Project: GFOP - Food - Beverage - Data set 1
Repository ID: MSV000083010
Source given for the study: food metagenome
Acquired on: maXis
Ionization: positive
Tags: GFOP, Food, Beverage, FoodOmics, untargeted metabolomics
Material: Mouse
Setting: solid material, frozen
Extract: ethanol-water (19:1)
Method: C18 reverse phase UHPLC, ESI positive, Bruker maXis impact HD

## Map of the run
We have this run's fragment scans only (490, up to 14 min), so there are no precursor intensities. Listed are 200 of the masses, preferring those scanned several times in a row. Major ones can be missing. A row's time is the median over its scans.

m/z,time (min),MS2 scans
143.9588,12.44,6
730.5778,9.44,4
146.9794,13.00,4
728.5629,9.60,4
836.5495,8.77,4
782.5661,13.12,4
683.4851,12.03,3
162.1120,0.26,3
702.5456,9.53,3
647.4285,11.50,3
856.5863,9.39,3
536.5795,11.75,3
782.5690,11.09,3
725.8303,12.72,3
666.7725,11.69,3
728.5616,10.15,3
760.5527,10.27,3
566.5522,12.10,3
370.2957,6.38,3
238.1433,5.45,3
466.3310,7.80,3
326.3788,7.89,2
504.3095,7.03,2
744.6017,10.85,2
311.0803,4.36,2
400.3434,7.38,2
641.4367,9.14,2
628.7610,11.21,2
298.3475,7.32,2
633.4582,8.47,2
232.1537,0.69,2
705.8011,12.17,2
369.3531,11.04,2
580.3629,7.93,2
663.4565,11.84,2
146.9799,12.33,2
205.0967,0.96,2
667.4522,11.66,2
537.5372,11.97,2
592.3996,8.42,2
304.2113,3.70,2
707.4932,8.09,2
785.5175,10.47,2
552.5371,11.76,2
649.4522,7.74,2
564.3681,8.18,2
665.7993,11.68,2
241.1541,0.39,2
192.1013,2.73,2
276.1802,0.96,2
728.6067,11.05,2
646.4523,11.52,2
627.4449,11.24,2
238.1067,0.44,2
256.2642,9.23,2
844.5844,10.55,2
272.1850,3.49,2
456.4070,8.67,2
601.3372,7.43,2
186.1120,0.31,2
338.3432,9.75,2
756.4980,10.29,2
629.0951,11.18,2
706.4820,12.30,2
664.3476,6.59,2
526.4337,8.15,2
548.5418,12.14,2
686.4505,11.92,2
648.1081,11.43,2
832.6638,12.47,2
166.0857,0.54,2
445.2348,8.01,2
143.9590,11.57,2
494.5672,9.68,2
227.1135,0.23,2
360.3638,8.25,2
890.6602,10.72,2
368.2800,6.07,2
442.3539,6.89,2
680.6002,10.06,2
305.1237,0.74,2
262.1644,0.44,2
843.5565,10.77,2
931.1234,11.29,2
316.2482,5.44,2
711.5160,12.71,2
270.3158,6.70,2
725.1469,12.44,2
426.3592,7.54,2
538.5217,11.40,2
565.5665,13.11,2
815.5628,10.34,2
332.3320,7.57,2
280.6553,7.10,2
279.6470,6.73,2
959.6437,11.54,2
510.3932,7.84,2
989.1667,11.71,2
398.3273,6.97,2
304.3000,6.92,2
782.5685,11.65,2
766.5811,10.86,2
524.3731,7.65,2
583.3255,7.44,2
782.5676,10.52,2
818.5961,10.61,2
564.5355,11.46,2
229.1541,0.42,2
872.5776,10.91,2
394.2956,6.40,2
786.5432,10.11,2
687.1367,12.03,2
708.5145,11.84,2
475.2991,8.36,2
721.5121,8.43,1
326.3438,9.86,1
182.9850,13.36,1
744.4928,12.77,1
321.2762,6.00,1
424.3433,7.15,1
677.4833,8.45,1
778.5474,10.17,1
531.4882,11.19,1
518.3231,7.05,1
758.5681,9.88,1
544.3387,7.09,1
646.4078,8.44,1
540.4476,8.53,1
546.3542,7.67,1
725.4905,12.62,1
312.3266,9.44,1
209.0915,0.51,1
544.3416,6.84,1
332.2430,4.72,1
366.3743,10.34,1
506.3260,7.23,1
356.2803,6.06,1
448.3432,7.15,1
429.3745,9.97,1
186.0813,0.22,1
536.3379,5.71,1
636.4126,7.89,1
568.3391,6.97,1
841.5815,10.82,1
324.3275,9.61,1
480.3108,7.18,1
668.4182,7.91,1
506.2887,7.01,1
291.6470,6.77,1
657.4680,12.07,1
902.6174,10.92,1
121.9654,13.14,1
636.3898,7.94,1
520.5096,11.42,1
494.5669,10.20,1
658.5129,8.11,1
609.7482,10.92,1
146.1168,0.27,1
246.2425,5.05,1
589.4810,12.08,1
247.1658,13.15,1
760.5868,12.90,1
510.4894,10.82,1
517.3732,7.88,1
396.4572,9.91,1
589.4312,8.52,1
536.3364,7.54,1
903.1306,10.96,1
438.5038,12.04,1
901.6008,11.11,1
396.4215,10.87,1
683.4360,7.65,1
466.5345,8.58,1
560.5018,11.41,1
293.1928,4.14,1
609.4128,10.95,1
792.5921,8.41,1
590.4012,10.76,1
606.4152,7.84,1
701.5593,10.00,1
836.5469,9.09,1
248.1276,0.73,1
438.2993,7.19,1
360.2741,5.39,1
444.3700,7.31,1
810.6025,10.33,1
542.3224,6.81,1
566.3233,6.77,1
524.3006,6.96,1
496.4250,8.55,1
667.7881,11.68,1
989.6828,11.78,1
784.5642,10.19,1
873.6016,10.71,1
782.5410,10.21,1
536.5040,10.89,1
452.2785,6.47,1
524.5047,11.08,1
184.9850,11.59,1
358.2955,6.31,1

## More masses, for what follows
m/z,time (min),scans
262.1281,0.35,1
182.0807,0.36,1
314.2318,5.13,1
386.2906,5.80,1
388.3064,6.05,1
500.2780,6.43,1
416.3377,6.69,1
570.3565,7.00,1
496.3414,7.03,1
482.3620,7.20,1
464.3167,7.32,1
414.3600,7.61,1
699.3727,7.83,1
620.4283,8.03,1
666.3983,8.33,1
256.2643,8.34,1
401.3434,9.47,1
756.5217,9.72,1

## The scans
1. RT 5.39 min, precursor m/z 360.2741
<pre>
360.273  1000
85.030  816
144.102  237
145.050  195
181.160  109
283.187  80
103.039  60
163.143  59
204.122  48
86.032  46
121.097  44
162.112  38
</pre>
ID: acylcarnitine; CAR 12:0;O; C19H37NO5; [M+H]+. Only the carbons, unsaturation and extra oxygens of the chain are known.
Fragment ions:
- 85.030 = C4H5O2+
- 103.039 = C4H7O3+
- 144.102 = C7H14NO2+
- 145.050 = C6H9O4+
- 162.112 = C7H16NO3+ loss of C12H22O2
- 181.160 = C12H21O+ loss of C7H17NO4
- 204.122 = C9H18NO4+ loss of C10H20O
- 283.187 = C16H27O4+
- 360.273 = C19H38NO5+ precursor

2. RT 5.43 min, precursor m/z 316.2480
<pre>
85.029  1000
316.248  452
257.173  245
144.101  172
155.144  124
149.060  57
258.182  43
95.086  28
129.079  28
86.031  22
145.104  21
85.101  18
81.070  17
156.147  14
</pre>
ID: [M+H]+ of CAR 10:0, C17H33NO4; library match, given at the level the spectrum supports.
Fragment ions:
- 81.070 = C6H9+
- 85.029 = C4H5O2+
- 85.101 = C6H13+
- 95.086 = C7H11+
- 144.101 = C7H14NO2+ loss of C10H20O2
- 155.144 = C10H19O+ loss of C7H15NO3
- 257.173 = C14H25O4+ loss of C3H9N
- 316.248 = C17H34NO4+ precursor

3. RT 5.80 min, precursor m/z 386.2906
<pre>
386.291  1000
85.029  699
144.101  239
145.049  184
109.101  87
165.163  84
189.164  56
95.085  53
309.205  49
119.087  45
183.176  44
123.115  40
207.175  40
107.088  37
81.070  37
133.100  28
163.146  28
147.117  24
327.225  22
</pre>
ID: Fragments are those of a acylcarnitine. Mass fits CAR 14:1;O, C21H39NO5, as [M+H]+.
Fragment ions:
- 81.070 = C6H9+
- 85.029 = C4H5O2+
- 95.085 = C7H11+
- 109.101 = C8H13+
- 119.087 = C9H11+
- 144.101 = C7H14NO2+
- 145.049 = C6H9O4+
- 165.163 = C12H21+
- 183.176 = C12H23O+
- 189.164 = C14H21+
- 207.175 = C14H23O+ loss of C7H17NO4
- 309.205 = C18H29O4+
- 386.291 = C21H40NO5+ precursor

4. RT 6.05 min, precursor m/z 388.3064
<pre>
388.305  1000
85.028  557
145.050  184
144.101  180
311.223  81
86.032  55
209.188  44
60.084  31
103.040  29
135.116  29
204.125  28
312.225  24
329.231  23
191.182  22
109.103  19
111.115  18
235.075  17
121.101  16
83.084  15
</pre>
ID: Fragments are those of a acylcarnitine. Mass fits CAR 14:0;O, C21H41NO5, as [M+H]+.
Fragment ions:
- 85.028 = C4H5O2+
- 103.040 = C4H7O3+
- 135.116 = C10H15+
- 144.101 = C7H14NO2+
- 145.050 = C6H9O4+
- 204.125 = C9H18NO4+ loss of C12H24O
- 209.188 = C14H25O+ loss of C7H17NO4
- 311.223 = C18H31O4+
- 329.231 = C18H33O5+ loss of C3H9N
- 388.305 = C21H42NO5+ precursor

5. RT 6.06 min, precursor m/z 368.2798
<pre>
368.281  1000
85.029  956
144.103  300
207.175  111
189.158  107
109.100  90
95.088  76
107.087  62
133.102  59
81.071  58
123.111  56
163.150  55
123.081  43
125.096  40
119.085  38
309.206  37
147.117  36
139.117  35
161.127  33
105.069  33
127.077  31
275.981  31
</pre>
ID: acylcarnitine; CAR 14:2; C21H37NO4; [M+H]+.
Fragment ions:
- 81.071 = C6H9+
- 85.029 = C4H5O2+
- 107.087 = C8H11+
- 109.100 = C8H13+
- 123.081 = C8H11O+
- 125.096 = C8H13O+
- 133.102 = C10H13+
- 144.103 = C7H14NO2+
- 163.150 = C12H19+
- 207.175 = C14H23O+ loss of C7H15NO3
- 368.281 = C21H38NO4+ precursor

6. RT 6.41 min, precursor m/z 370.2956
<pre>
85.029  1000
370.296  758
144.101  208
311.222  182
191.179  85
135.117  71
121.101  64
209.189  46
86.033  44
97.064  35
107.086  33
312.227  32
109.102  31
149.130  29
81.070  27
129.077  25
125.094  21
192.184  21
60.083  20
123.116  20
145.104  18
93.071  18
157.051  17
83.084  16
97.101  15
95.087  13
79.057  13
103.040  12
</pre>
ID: CAR 14:1, C21H39NO4, [M+H]+; acylcarnitine by its class-specific fragments. The chain is known only by its carbons and double bonds.
Fragment ions:
- 85.029 = C4H5O2+
- 121.101 = C9H13+
- 135.117 = C10H15+
- 144.101 = C7H14NO2+
- 191.179 = C14H23+ loss of C7H17NO4
- 209.189 = C14H25O+ loss of C7H15NO3
- 311.222 = C18H31O4+ loss of C3H9N
- 370.296 = C21H40NO4+ precursor

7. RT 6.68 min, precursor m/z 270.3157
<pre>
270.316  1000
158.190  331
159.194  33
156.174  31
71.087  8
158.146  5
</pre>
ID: [M]+ of C18H40N, probably Dimethyldioctylammonium, CCCCCCCC[N+](C)(C)CCCCCCCC.
Chance of each structure for C18H40N [M]+:
- Dimethyldioctylammonium, CCCCCCCC[N+](C)(C)CCCCCCCC: 0.83
- not listed: 0.17
Fragment ions:
- 156.174 = C10H22N+ loss of C8H18
- 158.190 = C10H24N+ loss of C8H16
- 270.316 = C18H40N+ precursor

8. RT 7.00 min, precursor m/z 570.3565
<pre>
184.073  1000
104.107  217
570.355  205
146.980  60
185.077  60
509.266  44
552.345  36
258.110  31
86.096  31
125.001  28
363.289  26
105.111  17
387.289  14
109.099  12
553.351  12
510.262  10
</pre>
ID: Probably LPC 22:5, C30H52NO7P, as [M+H]+.
Fragment ions:
- 104.107 = C5H14NO+
- 570.355 = C30H53NO7P+ precursor

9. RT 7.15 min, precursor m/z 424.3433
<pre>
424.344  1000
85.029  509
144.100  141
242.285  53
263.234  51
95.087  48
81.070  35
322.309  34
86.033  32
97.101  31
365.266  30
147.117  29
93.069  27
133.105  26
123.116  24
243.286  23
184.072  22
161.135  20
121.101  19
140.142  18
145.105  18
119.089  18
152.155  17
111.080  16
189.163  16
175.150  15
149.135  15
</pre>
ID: Lipid: CAR 18:2 (C25H45NO4, [M+H]+). Double-bond position and branching are not determined.
Fragment ions:
- 81.070 = C6H9+
- 85.029 = C4H5O2+
- 93.069 = C7H9+
- 95.087 = C7H11+
- 97.101 = C7H13+
- 123.116 = C9H15+
- 144.100 = C7H14NO2+
- 147.117 = C11H15+
- 242.285 = C16H36N+ loss of C9H10O4
- 263.234 = C18H31O+ loss of C7H15NO3
- 322.309 = C21H40NO+ loss of C4H6O3
- 365.266 = C22H37O4+ loss of C3H9N
- 424.344 = C25H46NO4+ precursor

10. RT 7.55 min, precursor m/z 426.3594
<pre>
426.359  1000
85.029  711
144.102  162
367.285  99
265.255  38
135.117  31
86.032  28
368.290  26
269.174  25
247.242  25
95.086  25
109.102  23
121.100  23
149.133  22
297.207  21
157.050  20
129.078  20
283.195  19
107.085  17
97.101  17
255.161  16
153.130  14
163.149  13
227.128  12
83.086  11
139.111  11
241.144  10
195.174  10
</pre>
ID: [M+H]+ of CAR 18:1, C25H47NO4; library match, given at the level the spectrum supports. The chain is known only by its carbons and double bonds.
Fragment ions:
- 85.029 = C4H5O2+
- 95.086 = C7H11+
- 109.102 = C8H13+
- 135.117 = C10H15+
- 144.102 = C7H14NO2+
- 241.144 = C13H21O4+ loss of C12H27N
- 247.242 = C18H31+ loss of C7H17NO4
- 255.161 = C14H23O4+ loss of C11H25N
- 265.255 = C18H33O+ loss of C7H15NO3
- 269.174 = C15H25O4+ loss of C10H23N
- 367.285 = C22H39O4+ loss of C3H9N
- 426.359 = C25H48NO4+ precursor

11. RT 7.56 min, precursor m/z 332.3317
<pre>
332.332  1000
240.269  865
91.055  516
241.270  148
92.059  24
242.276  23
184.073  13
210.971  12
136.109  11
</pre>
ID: [M]+ of C23H42N: Benzyl-dimethyl-tetradecylammonium, CCCCCCCCCCCCCC[N+](C)(C)Cc1ccccc1, or an isomer much like it. Likely class: Benzene and substituted derivatives.
Fragment ions:
- 91.055 = C7H7+
- 240.269 = C16H34N+ loss of C7H8
- 332.332 = C23H42N+ precursor

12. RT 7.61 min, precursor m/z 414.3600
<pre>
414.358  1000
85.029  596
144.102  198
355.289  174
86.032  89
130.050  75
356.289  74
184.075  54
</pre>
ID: Level 3: CAR 17:0 | C24H47NO4 | [M+H]+. Branching and the place of the chain on the backbone are not determined.
Fragment ions:
- 85.029 = C4H5O2+
- 130.050 = C5H8NO3+
- 144.102 = C7H14NO2+
- 414.358 = C24H48NO4+ precursor

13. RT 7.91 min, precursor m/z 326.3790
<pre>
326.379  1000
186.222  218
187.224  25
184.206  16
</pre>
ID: [M]+ of C22H48N: Didecyl-dimethylammonium, CCCCCCCCCC[N+](C)(C)CCCCCCCCCC, or an isomer much like it. Likely class: Organonitrogen compounds.
Fragment ions:
- 184.206 = C12H26N+ loss of C10H22
- 186.222 = C12H28N+ loss of C10H20
- 326.379 = C22H48N+ precursor

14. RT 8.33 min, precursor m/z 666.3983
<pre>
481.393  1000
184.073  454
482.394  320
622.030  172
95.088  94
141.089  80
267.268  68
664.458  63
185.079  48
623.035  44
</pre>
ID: A weak lead: PS 26:1;O, C32H60NO11P, [M+H]+.
Fragment ions:
- 267.268 = C18H35O+
- 481.393 = C29H53O5+ loss of C3H8NO6P

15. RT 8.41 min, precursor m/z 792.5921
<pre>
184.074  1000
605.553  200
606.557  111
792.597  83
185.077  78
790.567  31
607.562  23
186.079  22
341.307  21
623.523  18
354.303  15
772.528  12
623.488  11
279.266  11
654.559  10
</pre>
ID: ether phosphatidylcholine; PC O-38:6; C46H82NO7P; [M+H]+. Only the total of carbons and double bonds is known.
Fragment ions:
- 605.553 = C39H73O4+ loss of C7H10NO3P
- 792.597 = C46H83NO7P+ precursor

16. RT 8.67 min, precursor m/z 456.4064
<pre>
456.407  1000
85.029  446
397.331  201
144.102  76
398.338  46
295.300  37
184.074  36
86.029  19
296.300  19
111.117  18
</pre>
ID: [M+H]+ of CAR 20:0, C27H53NO4 (rule-based lipid annotation).
Fragment ions:
- 85.029 = C4H5O2+
- 111.117 = C8H15+
- 144.102 = C7H14NO2+
- 295.300 = C20H39O+ loss of C7H15NO3
- 397.331 = C24H45O4+ loss of C3H9N
- 456.407 = C27H54NO4+ precursor

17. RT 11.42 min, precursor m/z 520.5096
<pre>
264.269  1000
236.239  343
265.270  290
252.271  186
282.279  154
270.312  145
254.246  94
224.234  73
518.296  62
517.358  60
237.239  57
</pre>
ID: [M+H-H2O]+ of Cer 34:1;O2, C34H67NO3 (rule-based lipid annotation).
Fragment ions:
- 236.239 = C16H30N+
- 252.271 = C17H34N+
- 254.246 = C16H32NO+
- 264.269 = C18H34N+
- 282.279 = C18H36NO+

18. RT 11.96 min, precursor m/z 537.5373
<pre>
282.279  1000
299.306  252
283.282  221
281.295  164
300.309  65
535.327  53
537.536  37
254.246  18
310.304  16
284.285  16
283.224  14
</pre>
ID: [M+H]+ of C34H68N2O2; a weak lead is N-[2-(hexadecanoylamino)ethyl]hexadecanamide, CCCCCCCCCCCCCCCC(=O)NCCNC(=O)CCCCCCCCCCCCCCC or something close to it. Likely class: Fatty Acyls.
Fragment ions:
- 281.295 = C18H37N2+
- 282.279 = C18H36NO+
- 299.306 = C18H39N2O+
- 537.536 = C34H69N2O2+ precursor

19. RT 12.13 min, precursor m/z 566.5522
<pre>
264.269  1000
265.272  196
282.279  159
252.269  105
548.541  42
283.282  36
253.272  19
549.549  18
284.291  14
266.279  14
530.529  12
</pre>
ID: Level 3: Cer 18:1;O2/18:0 | C36H71NO3 | [M+H]+.
Fragment ions:
- 252.269 = C17H34N+
- 264.269 = C18H34N+
- 282.279 = C18H36NO+
- 548.541 = C36H70NO2+ loss of H2O

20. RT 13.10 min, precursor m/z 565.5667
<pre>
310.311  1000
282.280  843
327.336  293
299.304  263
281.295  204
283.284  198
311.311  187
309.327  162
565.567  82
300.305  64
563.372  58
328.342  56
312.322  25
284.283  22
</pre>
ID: [M+H]+ of C36H72N2O2; a weak lead is N-[2-(hexadecanoylamino)ethyl]octadecanamide, CCCCCCCCCCCCCCCCCC(=O)NCCNC(=O)CCCCCCCCCCCCCCC or something close to it.
Fragment ions:
- 281.295 = C18H37N2+
- 282.280 = C18H36NO+
- 299.304 = C18H39N2O+
- 309.327 = C20H41N2+
- 310.311 = C20H40NO+
- 327.336 = C20H43N2O+
- 565.567 = C36H73N2O2+ precursor

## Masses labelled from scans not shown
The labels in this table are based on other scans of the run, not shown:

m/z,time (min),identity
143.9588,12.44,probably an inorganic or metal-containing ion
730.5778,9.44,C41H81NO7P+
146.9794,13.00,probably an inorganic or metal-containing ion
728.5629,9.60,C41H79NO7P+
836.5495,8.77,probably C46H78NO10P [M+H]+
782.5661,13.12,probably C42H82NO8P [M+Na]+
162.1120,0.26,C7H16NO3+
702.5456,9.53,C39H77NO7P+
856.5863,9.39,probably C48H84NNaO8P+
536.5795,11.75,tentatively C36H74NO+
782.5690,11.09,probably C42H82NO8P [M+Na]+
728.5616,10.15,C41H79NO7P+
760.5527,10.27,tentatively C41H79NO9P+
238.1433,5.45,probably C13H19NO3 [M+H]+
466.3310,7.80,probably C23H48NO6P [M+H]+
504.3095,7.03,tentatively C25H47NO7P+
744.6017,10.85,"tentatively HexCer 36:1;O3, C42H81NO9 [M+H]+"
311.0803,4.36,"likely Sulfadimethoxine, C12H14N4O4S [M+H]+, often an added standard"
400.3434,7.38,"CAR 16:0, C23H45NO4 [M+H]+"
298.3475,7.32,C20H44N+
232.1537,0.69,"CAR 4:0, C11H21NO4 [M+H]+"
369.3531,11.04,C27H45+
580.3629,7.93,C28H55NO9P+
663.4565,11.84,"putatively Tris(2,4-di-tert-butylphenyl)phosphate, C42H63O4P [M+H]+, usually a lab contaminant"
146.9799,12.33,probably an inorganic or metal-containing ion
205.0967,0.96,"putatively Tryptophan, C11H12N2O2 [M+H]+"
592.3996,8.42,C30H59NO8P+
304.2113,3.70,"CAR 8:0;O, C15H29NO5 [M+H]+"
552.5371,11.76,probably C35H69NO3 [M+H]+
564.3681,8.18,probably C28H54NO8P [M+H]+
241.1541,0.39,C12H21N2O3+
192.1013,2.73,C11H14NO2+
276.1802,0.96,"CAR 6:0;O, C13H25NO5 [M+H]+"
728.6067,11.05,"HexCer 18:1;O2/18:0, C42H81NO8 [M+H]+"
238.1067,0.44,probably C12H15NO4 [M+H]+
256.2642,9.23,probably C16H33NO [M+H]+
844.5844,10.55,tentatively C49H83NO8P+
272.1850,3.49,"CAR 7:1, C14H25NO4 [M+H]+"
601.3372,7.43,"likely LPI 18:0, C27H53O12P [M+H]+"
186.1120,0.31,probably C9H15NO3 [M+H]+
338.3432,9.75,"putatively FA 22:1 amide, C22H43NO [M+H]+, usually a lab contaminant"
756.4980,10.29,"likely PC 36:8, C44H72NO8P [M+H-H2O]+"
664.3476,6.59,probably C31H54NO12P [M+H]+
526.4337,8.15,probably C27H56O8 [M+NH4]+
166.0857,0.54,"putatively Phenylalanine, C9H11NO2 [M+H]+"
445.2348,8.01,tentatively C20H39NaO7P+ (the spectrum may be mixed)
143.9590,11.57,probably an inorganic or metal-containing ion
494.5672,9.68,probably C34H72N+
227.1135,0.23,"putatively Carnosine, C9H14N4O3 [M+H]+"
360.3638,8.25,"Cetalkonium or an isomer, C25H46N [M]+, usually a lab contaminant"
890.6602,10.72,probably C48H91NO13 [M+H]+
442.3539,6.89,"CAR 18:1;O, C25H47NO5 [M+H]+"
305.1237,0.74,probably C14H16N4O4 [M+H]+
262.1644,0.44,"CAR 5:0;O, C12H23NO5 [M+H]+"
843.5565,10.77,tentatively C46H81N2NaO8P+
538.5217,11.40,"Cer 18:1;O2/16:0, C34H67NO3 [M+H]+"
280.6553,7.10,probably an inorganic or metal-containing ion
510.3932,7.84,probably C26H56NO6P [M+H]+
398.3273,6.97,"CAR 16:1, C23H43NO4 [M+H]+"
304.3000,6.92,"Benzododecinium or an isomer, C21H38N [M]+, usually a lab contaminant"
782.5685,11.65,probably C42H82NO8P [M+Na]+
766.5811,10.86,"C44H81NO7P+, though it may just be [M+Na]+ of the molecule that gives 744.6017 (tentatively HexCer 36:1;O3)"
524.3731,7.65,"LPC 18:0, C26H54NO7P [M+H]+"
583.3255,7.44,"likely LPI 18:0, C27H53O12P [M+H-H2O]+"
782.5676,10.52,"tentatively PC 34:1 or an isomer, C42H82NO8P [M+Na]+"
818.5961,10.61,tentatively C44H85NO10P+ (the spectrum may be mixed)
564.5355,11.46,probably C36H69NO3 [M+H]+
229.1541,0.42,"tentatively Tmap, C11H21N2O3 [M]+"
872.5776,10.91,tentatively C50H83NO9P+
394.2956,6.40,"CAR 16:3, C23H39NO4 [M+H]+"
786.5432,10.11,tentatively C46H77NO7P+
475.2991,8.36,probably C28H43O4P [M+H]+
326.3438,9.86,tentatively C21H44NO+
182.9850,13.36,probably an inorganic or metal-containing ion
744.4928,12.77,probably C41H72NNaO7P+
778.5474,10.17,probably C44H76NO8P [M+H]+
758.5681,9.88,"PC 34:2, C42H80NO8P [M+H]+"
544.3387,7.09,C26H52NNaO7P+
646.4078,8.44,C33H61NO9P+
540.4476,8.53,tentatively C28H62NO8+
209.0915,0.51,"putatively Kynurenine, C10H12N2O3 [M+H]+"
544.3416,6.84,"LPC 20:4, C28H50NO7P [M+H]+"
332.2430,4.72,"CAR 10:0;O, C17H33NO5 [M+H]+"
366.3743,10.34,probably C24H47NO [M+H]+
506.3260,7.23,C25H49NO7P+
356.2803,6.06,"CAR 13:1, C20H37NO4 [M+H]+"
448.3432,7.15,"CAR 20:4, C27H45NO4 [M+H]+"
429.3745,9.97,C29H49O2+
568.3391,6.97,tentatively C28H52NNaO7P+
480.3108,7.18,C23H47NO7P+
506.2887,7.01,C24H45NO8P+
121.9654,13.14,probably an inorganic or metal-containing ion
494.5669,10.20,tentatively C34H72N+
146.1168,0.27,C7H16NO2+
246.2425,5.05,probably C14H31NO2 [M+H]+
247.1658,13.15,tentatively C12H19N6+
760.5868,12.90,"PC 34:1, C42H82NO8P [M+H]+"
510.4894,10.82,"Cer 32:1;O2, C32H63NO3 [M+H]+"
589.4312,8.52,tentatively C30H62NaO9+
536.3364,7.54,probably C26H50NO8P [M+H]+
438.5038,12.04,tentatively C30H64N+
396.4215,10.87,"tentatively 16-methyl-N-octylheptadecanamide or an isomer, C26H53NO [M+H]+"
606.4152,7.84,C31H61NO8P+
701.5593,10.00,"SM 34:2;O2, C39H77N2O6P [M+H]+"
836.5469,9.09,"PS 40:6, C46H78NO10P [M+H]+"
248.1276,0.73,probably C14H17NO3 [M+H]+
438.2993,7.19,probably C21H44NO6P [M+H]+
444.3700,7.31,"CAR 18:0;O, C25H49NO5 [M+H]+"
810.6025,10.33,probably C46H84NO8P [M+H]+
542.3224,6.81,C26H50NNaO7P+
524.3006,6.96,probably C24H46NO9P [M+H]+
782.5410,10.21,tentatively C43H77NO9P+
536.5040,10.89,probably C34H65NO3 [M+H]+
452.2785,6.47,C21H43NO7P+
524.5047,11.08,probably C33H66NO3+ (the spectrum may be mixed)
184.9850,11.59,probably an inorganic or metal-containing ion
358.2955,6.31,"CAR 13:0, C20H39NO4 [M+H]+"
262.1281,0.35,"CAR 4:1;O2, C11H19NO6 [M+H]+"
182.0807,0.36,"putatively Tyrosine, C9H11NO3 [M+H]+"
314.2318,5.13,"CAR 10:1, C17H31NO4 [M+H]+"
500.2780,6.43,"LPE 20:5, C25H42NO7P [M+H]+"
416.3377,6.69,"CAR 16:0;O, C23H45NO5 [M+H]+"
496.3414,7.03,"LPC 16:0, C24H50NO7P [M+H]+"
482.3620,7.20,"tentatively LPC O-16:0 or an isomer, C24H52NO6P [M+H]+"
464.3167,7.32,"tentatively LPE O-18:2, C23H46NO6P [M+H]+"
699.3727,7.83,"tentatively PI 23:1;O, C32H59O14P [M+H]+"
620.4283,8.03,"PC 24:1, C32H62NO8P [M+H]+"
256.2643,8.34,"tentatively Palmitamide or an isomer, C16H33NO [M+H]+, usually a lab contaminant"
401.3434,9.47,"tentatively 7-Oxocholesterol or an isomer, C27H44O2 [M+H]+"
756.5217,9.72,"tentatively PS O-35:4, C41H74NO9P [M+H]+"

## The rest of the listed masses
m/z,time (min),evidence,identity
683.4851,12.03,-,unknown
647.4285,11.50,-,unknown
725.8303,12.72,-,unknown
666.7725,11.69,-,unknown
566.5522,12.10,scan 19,"Cer 18:1;O2/18:0, C36H71NO3 [M+H]+"
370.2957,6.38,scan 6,"CAR 14:1, C21H39NO4 [M+H]+"
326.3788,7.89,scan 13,"Didecyl-dimethylammonium or an isomer, C22H48N [M]+, usually a lab contaminant"
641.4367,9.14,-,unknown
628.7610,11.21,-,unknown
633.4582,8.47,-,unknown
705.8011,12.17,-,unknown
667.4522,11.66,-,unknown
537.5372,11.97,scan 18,"tentatively N-[2-(hexadecanoylamino)ethyl]hexadecanamide or an isomer, C34H68N2O2 [M+H]+, usually a lab contaminant"
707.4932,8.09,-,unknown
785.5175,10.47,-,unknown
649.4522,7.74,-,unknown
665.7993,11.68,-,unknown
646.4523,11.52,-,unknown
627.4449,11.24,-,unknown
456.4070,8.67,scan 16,"CAR 20:0, C27H53NO4 [M+H]+"
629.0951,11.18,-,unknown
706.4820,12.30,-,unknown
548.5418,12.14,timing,probably [M+H-H2O]+ of the molecule that gives 566.5522 (Cer 18:1;O2/18:0)
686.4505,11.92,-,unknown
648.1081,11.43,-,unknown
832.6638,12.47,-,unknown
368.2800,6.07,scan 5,"CAR 14:2, C21H37NO4 [M+H]+"
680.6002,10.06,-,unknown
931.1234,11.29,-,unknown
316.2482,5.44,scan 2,"putatively CAR 10:0, C17H33NO4 [M+H]+"
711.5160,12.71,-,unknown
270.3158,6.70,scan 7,"likely Dimethyldioctylammonium, C18H40N [M]+, usually a lab contaminant"
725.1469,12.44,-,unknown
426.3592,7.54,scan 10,"putatively CAR 18:1, C25H47NO4 [M+H]+"
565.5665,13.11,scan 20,"tentatively N-[2-(hexadecanoylamino)ethyl]octadecanamide or an isomer, C36H72N2O2 [M+H]+, usually a lab contaminant"
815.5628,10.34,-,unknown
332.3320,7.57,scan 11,"Benzyl-dimethyl-tetradecylammonium or an isomer, C23H42N [M]+, usually a lab contaminant"
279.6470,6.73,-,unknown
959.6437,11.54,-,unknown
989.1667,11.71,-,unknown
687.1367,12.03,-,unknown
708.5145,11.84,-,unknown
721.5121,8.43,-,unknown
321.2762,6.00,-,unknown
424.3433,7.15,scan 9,"CAR 18:2, C25H45NO4 [M+H]+"
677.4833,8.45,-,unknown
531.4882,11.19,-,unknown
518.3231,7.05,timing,probably [M+Na]+ of the molecule that gives 496.3414 (LPC 16:0)
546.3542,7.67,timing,probably [M+Na]+ of the molecule that gives 524.3731 (LPC 18:0)
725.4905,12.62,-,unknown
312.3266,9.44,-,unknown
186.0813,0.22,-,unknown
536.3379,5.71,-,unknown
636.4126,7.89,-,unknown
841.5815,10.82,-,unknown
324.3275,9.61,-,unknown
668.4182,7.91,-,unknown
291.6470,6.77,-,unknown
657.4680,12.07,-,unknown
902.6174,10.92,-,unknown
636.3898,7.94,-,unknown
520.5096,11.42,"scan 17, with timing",probably [M+H-H2O]+ of the molecule that gives 538.5217 (Cer 18:1;O2/16:0)
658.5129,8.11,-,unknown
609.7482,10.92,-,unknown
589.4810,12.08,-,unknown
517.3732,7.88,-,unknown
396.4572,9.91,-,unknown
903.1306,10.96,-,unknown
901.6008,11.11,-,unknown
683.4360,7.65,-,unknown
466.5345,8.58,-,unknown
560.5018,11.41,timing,probably [M+Na]+ of the molecule that gives 538.5217 (Cer 18:1;O2/16:0)
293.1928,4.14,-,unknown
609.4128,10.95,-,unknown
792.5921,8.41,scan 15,"PC O-38:6, C46H82NO7P [M+H]+"
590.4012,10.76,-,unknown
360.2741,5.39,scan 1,"CAR 12:0;O, C19H37NO5 [M+H]+"
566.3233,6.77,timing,probably [M+Na]+ of the molecule that gives 544.3416 (LPC 20:4)
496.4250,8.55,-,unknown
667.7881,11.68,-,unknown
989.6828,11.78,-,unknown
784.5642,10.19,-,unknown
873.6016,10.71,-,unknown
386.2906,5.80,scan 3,"CAR 14:1;O, C21H39NO5 [M+H]+"
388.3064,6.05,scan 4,"CAR 14:0;O, C21H41NO5 [M+H]+"
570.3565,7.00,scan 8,"likely LPC 22:5, C30H52NO7P [M+H]+"
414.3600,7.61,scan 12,"CAR 17:0, C24H47NO4 [M+H]+"
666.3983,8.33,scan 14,"tentatively PS 26:1;O, C32H60NO11P [M+H]+"

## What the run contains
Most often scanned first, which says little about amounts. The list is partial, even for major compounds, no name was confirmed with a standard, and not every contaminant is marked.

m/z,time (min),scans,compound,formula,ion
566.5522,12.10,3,Cer 18:1;O2/18:0,C36H71NO3,[M+H]+
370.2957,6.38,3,CAR 14:1,C21H39NO4,[M+H]+
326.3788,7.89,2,"Didecyl-dimethylammonium or an isomer, usually a lab contaminant",C22H48N,[M]+
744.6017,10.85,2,tentatively HexCer 36:1;O3,C42H81NO9,[M+H]+
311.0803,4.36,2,"likely Sulfadimethoxine, often an added standard",C12H14N4O4S,[M+H]+
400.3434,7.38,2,CAR 16:0,C23H45NO4,[M+H]+
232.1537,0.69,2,CAR 4:0,C11H21NO4,[M+H]+
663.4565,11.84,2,"putatively Tris(2,4-di-tert-butylphenyl)phosphate, usually a lab contaminant",C42H63O4P,[M+H]+
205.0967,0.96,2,putatively Tryptophan,C11H12N2O2,[M+H]+
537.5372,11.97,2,"tentatively N-[2-(hexadecanoylamino)ethyl]hexadecanamide or an isomer, usually a lab contaminant",C34H68N2O2,[M+H]+
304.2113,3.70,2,CAR 8:0;O,C15H29NO5,[M+H]+
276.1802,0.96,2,CAR 6:0;O,C13H25NO5,[M+H]+
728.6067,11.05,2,HexCer 18:1;O2/18:0,C42H81NO8,[M+H]+
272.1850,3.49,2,CAR 7:1,C14H25NO4,[M+H]+
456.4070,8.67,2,CAR 20:0,C27H53NO4,[M+H]+
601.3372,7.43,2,likely LPI 18:0,C27H53O12P,[M+H]+
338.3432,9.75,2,"putatively FA 22:1 amide, usually a lab contaminant",C22H43NO,[M+H]+
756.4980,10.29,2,likely PC 36:8,C44H72NO8P,[M+H-H2O]+
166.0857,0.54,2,putatively Phenylalanine,C9H11NO2,[M+H]+
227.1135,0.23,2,putatively Carnosine,C9H14N4O3,[M+H]+
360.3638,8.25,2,"Cetalkonium or an isomer, usually a lab contaminant",C25H46N,[M]+
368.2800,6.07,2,CAR 14:2,C21H37NO4,[M+H]+
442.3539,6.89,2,CAR 18:1;O,C25H47NO5,[M+H]+
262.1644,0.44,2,CAR 5:0;O,C12H23NO5,[M+H]+
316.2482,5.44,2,putatively CAR 10:0,C17H33NO4,[M+H]+
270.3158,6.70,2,"likely Dimethyldioctylammonium, usually a lab contaminant",C18H40N,[M]+
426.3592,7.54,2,putatively CAR 18:1,C25H47NO4,[M+H]+
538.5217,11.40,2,Cer 18:1;O2/16:0,C34H67NO3,[M+H]+
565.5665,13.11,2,"tentatively N-[2-(hexadecanoylamino)ethyl]octadecanamide or an isomer, usually a lab contaminant",C36H72N2O2,[M+H]+
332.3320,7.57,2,"Benzyl-dimethyl-tetradecylammonium or an isomer, usually a lab contaminant",C23H42N,[M]+
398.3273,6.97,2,CAR 16:1,C23H43NO4,[M+H]+
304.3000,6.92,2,"Benzododecinium or an isomer, usually a lab contaminant",C21H38N,[M]+
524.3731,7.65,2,LPC 18:0,C26H54NO7P,[M+H]+
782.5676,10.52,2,tentatively PC 34:1 or an isomer,C42H82NO8P,[M+Na]+
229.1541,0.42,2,tentatively Tmap,C11H21N2O3,[M]+
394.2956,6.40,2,CAR 16:3,C23H39NO4,[M+H]+
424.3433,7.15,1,CAR 18:2,C25H45NO4,[M+H]+
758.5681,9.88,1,PC 34:2,C42H80NO8P,[M+H]+
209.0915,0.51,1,putatively Kynurenine,C10H12N2O3,[M+H]+
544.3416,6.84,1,LPC 20:4,C28H50NO7P,[M+H]+
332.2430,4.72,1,CAR 10:0;O,C17H33NO5,[M+H]+
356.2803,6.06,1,CAR 13:1,C20H37NO4,[M+H]+
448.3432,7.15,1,CAR 20:4,C27H45NO4,[M+H]+
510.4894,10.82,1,Cer 32:1;O2,C32H63NO3,[M+H]+
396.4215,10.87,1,tentatively 16-methyl-N-octylheptadecanamide or an isomer,C26H53NO,[M+H]+
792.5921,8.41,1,PC O-38:6,C46H82NO7P,[M+H]+
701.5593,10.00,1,SM 34:2;O2,C39H77N2O6P,[M+H]+
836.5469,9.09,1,PS 40:6,C46H78NO10P,[M+H]+
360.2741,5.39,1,CAR 12:0;O,C19H37NO5,[M+H]+
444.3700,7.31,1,CAR 18:0;O,C25H49NO5,[M+H]+
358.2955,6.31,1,CAR 13:0,C20H39NO4,[M+H]+
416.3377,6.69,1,CAR 16:0;O,C23H45NO5,[M+H]+
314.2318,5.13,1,CAR 10:1,C17H31NO4,[M+H]+
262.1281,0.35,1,CAR 4:1;O2,C11H19NO6,[M+H]+
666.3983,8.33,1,tentatively PS 26:1;O,C32H60NO11P,[M+H]+
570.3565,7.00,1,likely LPC 22:5,C30H52NO7P,[M+H]+
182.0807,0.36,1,putatively Tyrosine,C9H11NO3,[M+H]+
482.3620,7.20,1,tentatively LPC O-16:0 or an isomer,C24H52NO6P,[M+H]+
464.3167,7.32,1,tentatively LPE O-18:2,C23H46NO6P,[M+H]+
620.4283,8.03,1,PC 24:1,C32H62NO8P,[M+H]+
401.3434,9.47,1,tentatively 7-Oxocholesterol or an isomer,C27H44O2,[M+H]+
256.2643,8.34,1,"tentatively Palmitamide or an isomer, usually a lab contaminant",C16H33NO,[M+H]+
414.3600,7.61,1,CAR 17:0,C24H47NO4,[M+H]+
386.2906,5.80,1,CAR 14:1;O,C21H39NO5,[M+H]+
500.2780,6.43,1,LPE 20:5,C25H42NO7P,[M+H]+
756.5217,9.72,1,tentatively PS O-35:4,C41H74NO9P,[M+H]+
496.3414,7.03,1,LPC 16:0,C24H50NO7P,[M+H]+
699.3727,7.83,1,tentatively PI 23:1;O,C32H59O14P,[M+H]+
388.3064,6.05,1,CAR 14:0;O,C21H41NO5,[M+H]+